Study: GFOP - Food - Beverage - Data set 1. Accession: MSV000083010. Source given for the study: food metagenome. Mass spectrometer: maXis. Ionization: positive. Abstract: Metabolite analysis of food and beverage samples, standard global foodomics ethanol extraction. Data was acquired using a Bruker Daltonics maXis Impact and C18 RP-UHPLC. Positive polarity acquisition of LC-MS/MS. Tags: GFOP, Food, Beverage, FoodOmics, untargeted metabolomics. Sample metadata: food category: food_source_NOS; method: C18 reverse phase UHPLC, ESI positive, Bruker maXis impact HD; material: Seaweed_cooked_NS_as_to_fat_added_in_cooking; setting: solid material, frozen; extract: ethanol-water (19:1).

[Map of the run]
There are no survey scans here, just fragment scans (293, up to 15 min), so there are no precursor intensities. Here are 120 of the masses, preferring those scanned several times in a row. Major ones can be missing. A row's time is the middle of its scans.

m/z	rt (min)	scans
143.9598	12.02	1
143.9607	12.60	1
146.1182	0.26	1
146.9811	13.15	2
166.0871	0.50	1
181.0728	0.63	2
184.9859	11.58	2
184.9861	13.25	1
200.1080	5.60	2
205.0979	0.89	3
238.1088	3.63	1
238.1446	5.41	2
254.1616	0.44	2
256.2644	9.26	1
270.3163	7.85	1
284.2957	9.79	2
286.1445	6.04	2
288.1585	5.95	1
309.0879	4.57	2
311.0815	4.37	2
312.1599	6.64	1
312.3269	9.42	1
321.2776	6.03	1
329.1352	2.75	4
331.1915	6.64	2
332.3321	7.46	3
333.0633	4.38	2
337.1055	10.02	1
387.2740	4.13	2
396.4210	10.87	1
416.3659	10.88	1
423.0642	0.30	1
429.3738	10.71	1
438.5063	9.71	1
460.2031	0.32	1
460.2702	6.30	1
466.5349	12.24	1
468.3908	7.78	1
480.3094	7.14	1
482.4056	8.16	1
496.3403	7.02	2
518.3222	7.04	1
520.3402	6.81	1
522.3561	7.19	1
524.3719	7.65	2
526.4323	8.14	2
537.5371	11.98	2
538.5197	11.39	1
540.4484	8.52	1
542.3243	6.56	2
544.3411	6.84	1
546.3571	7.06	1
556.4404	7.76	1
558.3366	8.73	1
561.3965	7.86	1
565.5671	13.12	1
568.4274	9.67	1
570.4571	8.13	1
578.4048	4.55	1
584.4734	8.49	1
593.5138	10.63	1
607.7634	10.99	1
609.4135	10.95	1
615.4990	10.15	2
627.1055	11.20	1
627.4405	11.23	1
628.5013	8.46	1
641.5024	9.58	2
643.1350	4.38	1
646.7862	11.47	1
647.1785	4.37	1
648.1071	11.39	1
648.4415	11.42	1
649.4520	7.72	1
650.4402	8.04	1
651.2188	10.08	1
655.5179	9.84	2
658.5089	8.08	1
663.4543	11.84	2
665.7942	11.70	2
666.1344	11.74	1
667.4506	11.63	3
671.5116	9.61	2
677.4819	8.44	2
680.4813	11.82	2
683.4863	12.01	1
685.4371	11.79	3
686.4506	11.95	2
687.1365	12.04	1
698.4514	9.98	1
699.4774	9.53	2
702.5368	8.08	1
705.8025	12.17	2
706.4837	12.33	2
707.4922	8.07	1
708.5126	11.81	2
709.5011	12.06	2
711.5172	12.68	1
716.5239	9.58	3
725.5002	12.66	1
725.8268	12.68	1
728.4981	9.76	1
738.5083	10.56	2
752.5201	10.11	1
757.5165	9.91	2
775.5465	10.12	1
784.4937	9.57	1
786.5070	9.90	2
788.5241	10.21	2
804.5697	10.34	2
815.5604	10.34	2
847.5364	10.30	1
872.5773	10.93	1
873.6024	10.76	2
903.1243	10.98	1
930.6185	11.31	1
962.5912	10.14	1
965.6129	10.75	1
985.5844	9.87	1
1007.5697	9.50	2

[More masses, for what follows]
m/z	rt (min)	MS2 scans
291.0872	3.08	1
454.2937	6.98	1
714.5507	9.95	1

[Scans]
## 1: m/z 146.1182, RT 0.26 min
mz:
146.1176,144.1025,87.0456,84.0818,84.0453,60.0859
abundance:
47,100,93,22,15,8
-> Tentatively Acetylcholine, CC(=O)OCC[N+](C)(C)C (C7H16NO2, [M]+).

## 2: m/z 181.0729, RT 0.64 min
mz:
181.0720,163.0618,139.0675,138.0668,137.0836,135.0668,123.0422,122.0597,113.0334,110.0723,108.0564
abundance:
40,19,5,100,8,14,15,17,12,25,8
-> Putatively Theobromine (C7H8N4O2, [M+H]+): c1(=O)[nH]c(=O)n(C)c2ncn(C)c12. (Imidazopyrimidines).
Fragment ions: 108.0564: C5H6N3+ | 110.0723: C5H8N3+ | 122.0597: C5H6N4+• | 135.0668: C6H7N4+ | 137.0836: C6H9N4+ | 138.0668: C6H8N3O+ | 163.0618: C7H7N4O+ | 181.0720: precursor

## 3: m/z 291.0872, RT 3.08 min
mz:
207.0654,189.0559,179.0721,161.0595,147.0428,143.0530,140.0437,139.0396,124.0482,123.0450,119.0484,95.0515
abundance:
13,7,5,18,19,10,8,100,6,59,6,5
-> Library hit: epicatechin; C15H14O6; [M+H]+; Oc1cc(O)c2c(c1)OC(c1ccc(O)c(O)c1)C(O)C2. Ambiguous: 3`,4,4`,5,7-Pentahydroxyflavan (Oc1cc(O)c2c(c1)OC(c1ccc(O)c(O)c1)CC2O) fits too. Class: Flavonoids.
Fragment ions: 123.0450: C7H7O2+ | 139.0396: C7H7O3+ | 179.0721: C10H11O3+ | 189.0559: C11H9O3+ | 207.0654: C11H11O4+

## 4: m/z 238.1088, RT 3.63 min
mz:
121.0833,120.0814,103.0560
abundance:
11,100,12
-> C12H15NO4, seen as [M+H]+; assigned to N-lactoyl-phenylalanine, CC(O)C(=O)NC(Cc1ccccc1)C(=O)O. Class: Carboxylic acids and derivatives.
Fragment ions: 120.0814: C8H10N+ phenylalanine immonium
Candidates for C12H15NO4 [M+H]+, with the chance of each: N-lactoyl-phenylalanine, CC(O)C(=O)NC(Cc1ccccc1)C(=O)O (93%) | other (7%)

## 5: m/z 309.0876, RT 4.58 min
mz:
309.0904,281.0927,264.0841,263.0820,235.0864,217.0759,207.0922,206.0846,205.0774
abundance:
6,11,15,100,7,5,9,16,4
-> [M+H]+ of C17H12N2O4, probably Flazin, O=C(O)c1cc2c([nH]c3ccccc32)c(-c2ccc(CO)o2)n1. Class: Harmala alkaloids.
Fragment ions: 205.0774: C14H9N2+ | 206.0846: C14H10N2+• | 207.0922: C14H11N2+ | 263.0820: C16H11N2O2+ | 281.0927: C16H13N2O3+ | 309.0904: precursor
Candidates for C17H12N2O4 [M+H]+, with the chance of each: Flazin, O=C(O)c1cc2c([nH]c3ccccc32)c(-c2ccc(CO)o2)n1 (81%) | other (19%)

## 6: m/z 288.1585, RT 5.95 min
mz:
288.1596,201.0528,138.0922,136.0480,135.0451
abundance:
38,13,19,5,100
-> C17H21NO3, seen as [M+H]+. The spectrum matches Piperanine, O=C(C=CCCc1ccc2c(c1)OCO2)N1CCCCC1 (MSI level 2). Compound class: Organoheterocyclic compounds > Benzodioxoles.
Fragment ions: 135.0451: C8H7O2+ methylenedioxybenzyl or methoxybenzoyl | 138.0922: C8H12NO+ | 288.1596: precursor

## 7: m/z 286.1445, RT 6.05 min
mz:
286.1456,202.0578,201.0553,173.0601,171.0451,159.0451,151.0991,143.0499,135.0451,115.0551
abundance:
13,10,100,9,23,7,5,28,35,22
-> C17H19NO3, seen as [M+H]+. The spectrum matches Piperine, O=C(C=CC=Cc1ccc2c(c1)OCO2)N1CCCCC1 (MSI level 2). (Alkaloids and derivatives).
Fragment ions: 115.0551: C9H7+ | 135.0451: C8H7O2+ | 143.0499: C10H7O+ | 159.0451: C10H7O2+ | 171.0451: C11H7O2+ | 173.0601: C11H9O2+ | 201.0553: C12H9O3+ | 286.1456: precursor

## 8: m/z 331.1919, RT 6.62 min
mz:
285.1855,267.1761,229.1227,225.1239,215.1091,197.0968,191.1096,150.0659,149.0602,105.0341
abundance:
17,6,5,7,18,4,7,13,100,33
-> Tentatively Carnosol, CC(C)c1cc2c(c(O)c1O)C13CCCC(C)(C)C1CC2OC3=O (C20H26O4, [M+H]+).
Fragment ions: 105.0341: C7H5O+ | 149.0602: C9H9O2+ | 197.0968: C14H13O+ | 215.1091: C14H15O2+ | 229.1227: C15H17O2+ | 267.1761: C19H23O+ | 285.1855: C19H25O2+
Candidates for C20H26O4 [M+H]+, with the chance of each: Carnosol, CC(C)c1cc2c(c(O)c1O)C13CCCC(C)(C)C1CC2OC3=O (58%) | CC(C)c1cc(O)c2c(c1O)C1CC3C(C)(C)CCCC23C(=O)O1 (13%) | CC(C)C1=CC(=O)C2=C(CCC3C(C)(C(=O)O)CCCC23C)C1=O (6%) | CC(C)c1c(O)cc2c(c1O)C1CC3C(C)(C)CCCC23C(=O)O1 (5%) | other (18%)

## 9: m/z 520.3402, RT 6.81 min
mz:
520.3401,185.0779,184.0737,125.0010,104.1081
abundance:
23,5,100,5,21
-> Level 3: LPC 18:2 | C26H50NO7P | [M+H]+.
Fragment ions: 104.1081: C5H14NO+ | 125.0010: C2H6O4P+ | 184.0737: C5H15NO4P+ | 520.3401: precursor

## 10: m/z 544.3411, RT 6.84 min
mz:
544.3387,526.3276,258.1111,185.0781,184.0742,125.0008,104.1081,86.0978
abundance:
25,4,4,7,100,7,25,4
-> LPC 20:4, C28H50NO7P, [M+H]+; lysophosphatidylcholine by its class-specific fragments.
Fragment ions: 86.0978: C5H12N+ | 104.1081: C5H14NO+ | 125.0008: C2H6O4P+ | 184.0742: C5H15NO4P+ | 258.1111: C8H21NO6P+ | 544.3387: precursor

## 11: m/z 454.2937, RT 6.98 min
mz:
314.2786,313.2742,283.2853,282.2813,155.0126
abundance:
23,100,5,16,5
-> Fragments are those of a lysophosphatidylethanolamine. Mass fits LPE 16:0, C21H44NO7P, as [M+H]+. Branching and the place of the chain on the backbone are not determined.
Fragment ions: 282.2813: C18H36NO+ | 313.2742: C19H37O3+

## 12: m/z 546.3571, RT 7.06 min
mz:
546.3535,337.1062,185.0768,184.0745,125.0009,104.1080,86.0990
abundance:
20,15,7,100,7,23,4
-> Fragments are those of a lysophosphatidylcholine. Mass fits LPC 20:3, C28H52NO7P, as [M+H]+.
Fragment ions: 104.1080: C5H14NO+ | 125.0009: C2H6O4P+ | 184.0745: C5H15NO4P+ | 546.3535: precursor

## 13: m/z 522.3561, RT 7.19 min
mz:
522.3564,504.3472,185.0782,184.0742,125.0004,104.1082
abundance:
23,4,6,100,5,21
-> Fragments are those of a lysophosphatidylcholine. Mass fits LPC 18:1, C26H52NO7P, as [M+H]+. The chain is known only by its carbons and double bonds.
Fragment ions: 104.1082: C5H14NO+ | 125.0004: C2H6O4P+ | 184.0742: C5H15NO4P+ | 504.3472: C26H51NO6P+ | 522.3564: precursor

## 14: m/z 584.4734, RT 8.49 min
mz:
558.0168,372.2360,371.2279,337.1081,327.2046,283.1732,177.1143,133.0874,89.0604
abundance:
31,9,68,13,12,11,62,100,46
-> Tentatively CCCCCCCCCCCCCCOCCOCCOCCOCCOCCOCCOCCOCCO or a related isomer (C30H62O9, [M+NH4]+). Class: Organooxygen compounds.
Fragment ions: 89.0604: C4H9O2+ | 133.0874: C6H13O3+ | 327.2046: C14H31O8+ | 371.2279: C16H35O9+

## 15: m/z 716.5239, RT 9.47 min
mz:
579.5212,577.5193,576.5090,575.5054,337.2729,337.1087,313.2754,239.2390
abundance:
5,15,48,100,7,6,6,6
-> phosphatidylethanolamine; PE 34:2; C39H74NO8P; [M+H]+.
Fragment ions: 239.2390: C16H31O+ | 313.2754: C19H37O3+ | 575.5054: C37H67O4+

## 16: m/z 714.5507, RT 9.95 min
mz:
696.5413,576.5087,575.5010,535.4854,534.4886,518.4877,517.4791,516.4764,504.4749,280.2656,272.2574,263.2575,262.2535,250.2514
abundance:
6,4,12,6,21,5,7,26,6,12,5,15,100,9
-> A weak lead: HexCer 34:2;O3, C40H75NO9, [M+H]+.
Fragment ions: 262.2535: C18H32N+ | 280.2656: C18H34NO+ | 534.4886: C34H64NO3+ | 696.5413: C40H74NO8+

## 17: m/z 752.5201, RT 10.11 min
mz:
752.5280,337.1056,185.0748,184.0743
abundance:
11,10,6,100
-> Level 3: PC 34:5 | C42H74NO8P | [M+H]+.
Fragment ions: 184.0743: C5H15NO4P+ | 337.1056: C13H22O8P+ | 752.5280: precursor

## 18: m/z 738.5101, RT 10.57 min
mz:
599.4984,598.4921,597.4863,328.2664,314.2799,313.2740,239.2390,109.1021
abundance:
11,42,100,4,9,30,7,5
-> Level 3: PE 36:5 | C41H72NO8P | [M+H]+.
Fragment ions: 109.1021: C8H13+ | 239.2390: C16H31O+ | 313.2740: C19H37O3+ | 328.2664: C22H34NO+

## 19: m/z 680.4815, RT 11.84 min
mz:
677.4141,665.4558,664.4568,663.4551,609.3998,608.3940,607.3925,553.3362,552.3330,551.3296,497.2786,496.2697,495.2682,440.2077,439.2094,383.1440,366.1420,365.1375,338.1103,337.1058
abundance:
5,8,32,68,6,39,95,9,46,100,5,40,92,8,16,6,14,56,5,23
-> [M+NH4]+ of C42H63O4P, probably Tris(2,4-di-tert-butylphenyl)phosphate, CC(C)(C)c1ccc(OP(=O)(Oc2ccc(C(C)(C)C)cc2C(C)(C)C)Oc2ccc(C(C)(C)C)cc2C(C)(C)C)c(C(C)(C)C)c1. Class: Organic phosphoric acids and derivatives.
Fragment ions: 383.1440: C22H24O4P+ | 495.2682: C30H40O4P+ | 551.3296: C34H48O4P+ | 607.3925: C38H56O4P+ | 663.4551: C42H64O4P+
Candidates for C42H63O4P [M+NH4]+, with the chance of each: Tris(2,4-di-tert-butylphenyl)phosphate, CC(C)(C)c1ccc(OP(=O)(Oc2ccc(C(C)(C)C)cc2C(C)(C)C)Oc2ccc(C(C)(C)C)cc2C(C)(C)C)c(C(C)(C)C)c1 (82%) | other (18%)

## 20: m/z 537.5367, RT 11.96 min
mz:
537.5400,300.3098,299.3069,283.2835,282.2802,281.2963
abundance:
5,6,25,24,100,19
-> Tentatively N-[2-(hexadecanoylamino)ethyl]hexadecanamide, CCCCCCCCCCCCCCCC(=O)NCCNC(=O)CCCCCCCCCCCCCCC or a related isomer (C34H68N2O2, [M+H]+). Class: Fatty Acyls.
Fragment ions: 281.2963: C18H37N2+ | 282.2802: C18H36NO+ | 299.3069: C18H39N2O+ | 537.5400: precursor

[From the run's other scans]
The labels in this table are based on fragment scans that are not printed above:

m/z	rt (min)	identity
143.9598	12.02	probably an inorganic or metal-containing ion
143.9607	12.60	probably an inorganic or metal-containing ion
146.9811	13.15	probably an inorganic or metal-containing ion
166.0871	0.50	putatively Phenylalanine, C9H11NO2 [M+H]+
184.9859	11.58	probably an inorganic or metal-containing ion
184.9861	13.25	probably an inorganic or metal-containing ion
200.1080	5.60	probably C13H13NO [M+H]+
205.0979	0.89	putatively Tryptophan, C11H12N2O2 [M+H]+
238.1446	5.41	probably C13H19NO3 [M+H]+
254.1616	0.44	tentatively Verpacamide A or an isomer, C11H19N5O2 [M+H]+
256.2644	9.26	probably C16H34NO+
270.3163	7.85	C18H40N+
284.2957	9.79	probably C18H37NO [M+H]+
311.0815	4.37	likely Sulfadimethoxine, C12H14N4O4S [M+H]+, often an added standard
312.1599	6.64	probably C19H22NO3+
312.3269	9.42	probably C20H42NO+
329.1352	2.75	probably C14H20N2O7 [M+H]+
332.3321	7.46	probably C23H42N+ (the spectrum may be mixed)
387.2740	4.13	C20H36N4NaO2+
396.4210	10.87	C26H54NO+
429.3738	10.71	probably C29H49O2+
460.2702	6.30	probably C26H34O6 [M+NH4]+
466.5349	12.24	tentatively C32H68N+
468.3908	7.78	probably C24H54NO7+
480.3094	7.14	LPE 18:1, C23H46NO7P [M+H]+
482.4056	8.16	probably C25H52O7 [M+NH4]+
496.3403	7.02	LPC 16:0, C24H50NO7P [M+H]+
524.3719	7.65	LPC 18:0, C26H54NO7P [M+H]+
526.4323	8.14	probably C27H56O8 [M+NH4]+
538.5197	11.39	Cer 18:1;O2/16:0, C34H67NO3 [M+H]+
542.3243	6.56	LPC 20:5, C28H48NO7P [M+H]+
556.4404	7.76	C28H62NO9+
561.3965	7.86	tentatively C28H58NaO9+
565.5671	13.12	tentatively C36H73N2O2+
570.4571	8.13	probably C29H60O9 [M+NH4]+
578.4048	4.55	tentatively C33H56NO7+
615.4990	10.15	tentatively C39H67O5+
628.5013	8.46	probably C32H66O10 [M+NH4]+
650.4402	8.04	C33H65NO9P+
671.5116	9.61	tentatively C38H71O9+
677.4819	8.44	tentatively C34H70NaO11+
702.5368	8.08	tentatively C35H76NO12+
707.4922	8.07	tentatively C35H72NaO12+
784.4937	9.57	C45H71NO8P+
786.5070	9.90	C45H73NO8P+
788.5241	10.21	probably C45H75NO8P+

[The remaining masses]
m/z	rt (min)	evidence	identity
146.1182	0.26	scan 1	tentatively Acetylcholine, C7H16NO2 [M]+
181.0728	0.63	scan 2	putatively Theobromine, C7H8N4O2 [M+H]+
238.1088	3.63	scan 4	N-lactoyl-phenylalanine, C12H15NO4 [M+H]+
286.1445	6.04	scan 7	putatively Piperine, C17H19NO3 [M+H]+
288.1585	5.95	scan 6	putatively Piperanine, C17H21NO3 [M+H]+
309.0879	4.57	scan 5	likely Flazin, C17H12N2O4 [M+H]+
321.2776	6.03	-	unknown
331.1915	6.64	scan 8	tentatively Carnosol, C20H26O4 [M+H]+
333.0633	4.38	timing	probably [M+Na]+ of the molecule that gives 311.0815 (likely Sulfadimethoxine), often an added standard
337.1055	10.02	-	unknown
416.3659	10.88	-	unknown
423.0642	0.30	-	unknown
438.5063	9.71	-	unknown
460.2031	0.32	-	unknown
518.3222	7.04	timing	probably [M+Na]+ of the molecule that gives 496.3403 (LPC 16:0)
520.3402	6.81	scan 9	LPC 18:2, C26H50NO7P [M+H]+
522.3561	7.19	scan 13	LPC 18:1, C26H52NO7P [M+H]+
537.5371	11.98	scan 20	tentatively N-[2-(hexadecanoylamino)ethyl]hexadecanamide or an isomer, C34H68N2O2 [M+H]+, usually a lab contaminant
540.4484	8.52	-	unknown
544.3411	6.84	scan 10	LPC 20:4, C28H50NO7P [M+H]+
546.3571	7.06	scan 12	LPC 20:3, C28H52NO7P [M+H]+
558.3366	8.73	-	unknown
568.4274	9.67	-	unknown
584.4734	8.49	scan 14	tentatively CCCCCCCCCCCCCCOCCOCCOCCOCCOCCOCCOCCOCCO or an isomer, C30H62O9 [M+NH4]+, usually a lab contaminant
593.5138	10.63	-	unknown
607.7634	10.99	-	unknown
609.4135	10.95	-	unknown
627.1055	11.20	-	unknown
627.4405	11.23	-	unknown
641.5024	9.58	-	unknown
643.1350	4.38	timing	probably [2M+Na]+ of the molecule that gives 311.0815 (likely Sulfadimethoxine), often an added standard
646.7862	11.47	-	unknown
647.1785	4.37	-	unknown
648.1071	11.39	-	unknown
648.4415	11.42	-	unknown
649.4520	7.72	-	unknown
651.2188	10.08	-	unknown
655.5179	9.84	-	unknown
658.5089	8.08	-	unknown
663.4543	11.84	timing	probably [M+H]+ of the molecule that gives 680.4813 (likely Tris(2,4-di-tert-butylphenyl)phosphate), usually a lab contaminant
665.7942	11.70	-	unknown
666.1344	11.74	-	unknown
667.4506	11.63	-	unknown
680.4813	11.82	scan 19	likely Tris(2,4-di-tert-butylphenyl)phosphate, C42H63O4P [M+NH4]+, usually a lab contaminant
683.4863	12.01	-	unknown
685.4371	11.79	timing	probably [M+Na]+ of the molecule that gives 680.4813 (likely Tris(2,4-di-tert-butylphenyl)phosphate), usually a lab contaminant
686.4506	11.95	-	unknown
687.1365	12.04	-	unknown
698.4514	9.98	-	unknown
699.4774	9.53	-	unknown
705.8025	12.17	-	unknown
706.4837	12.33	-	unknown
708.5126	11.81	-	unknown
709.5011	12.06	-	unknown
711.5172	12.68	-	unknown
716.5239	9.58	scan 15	PE 34:2, C39H74NO8P [M+H]+
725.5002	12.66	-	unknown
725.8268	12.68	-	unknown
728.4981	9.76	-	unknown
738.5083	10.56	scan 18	PE 36:5, C41H72NO8P [M+H]+
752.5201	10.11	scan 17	PC 34:5, C42H74NO8P [M+H]+
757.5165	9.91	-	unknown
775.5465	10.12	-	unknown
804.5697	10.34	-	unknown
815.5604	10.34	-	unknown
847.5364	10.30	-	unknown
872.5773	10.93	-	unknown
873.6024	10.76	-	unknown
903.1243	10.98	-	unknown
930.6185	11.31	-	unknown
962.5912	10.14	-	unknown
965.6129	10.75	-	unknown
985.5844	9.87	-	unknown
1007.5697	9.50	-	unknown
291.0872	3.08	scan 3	putatively epicatechin or an isomer, C15H14O6 [M+H]+
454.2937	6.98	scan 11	LPE 16:0, C21H44NO7P [M+H]+
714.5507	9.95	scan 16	tentatively HexCer 34:2;O3, C40H75NO9 [M+H]+

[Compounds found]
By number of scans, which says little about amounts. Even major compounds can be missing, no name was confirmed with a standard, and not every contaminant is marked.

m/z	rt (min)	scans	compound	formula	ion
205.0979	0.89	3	putatively Tryptophan	C11H12N2O2	[M+H]+
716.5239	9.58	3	PE 34:2	C39H74NO8P	[M+H]+
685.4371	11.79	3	likely Tris(2,4-di-tert-butylphenyl)phosphate, usually a lab contaminant	C42H63O4P	probably [M+Na]+
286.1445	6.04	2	putatively Piperine	C17H19NO3	[M+H]+
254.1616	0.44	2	tentatively Verpacamide A or an isomer	C11H19N5O2	[M+H]+
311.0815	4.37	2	likely Sulfadimethoxine, often an added standard	C12H14N4O4S	[M+H]+
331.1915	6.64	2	tentatively Carnosol	C20H26O4	[M+H]+
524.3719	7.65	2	LPC 18:0	C26H54NO7P	[M+H]+
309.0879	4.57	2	likely Flazin	C17H12N2O4	[M+H]+
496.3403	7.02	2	LPC 16:0	C24H50NO7P	[M+H]+
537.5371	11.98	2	tentatively N-[2-(hexadecanoylamino)ethyl]hexadecanamide or an isomer, usually a lab contaminant	C34H68N2O2	[M+H]+
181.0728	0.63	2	putatively Theobromine	C7H8N4O2	[M+H]+
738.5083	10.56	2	PE 36:5	C41H72NO8P	[M+H]+
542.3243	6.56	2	LPC 20:5	C28H48NO7P	[M+H]+
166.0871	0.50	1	putatively Phenylalanine	C9H11NO2	[M+H]+
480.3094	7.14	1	LPE 18:1	C23H46NO7P	[M+H]+
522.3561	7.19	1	LPC 18:1	C26H52NO7P	[M+H]+
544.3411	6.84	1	LPC 20:4	C28H50NO7P	[M+H]+
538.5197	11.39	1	Cer 18:1;O2/16:0	C34H67NO3	[M+H]+
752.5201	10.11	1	PC 34:5	C42H74NO8P	[M+H]+
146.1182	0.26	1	tentatively Acetylcholine	C7H16NO2	[M]+
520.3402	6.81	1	LPC 18:2	C26H50NO7P	[M+H]+
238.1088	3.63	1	N-lactoyl-phenylalanine	C12H15NO4	[M+H]+
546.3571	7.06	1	LPC 20:3	C28H52NO7P	[M+H]+
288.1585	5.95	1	putatively Piperanine	C17H21NO3	[M+H]+
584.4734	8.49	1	tentatively CCCCCCCCCCCCCCOCCOCCOCCOCCOCCOCCOCCOCCO or an isomer, usually a lab contaminant	C30H62O9	[M+NH4]+
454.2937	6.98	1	LPE 16:0	C21H44NO7P	[M+H]+
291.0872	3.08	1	putatively epicatechin or an isomer	C15H14O6	[M+H]+
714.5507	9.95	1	tentatively HexCer 34:2;O3	C40H75NO9	[M+H]+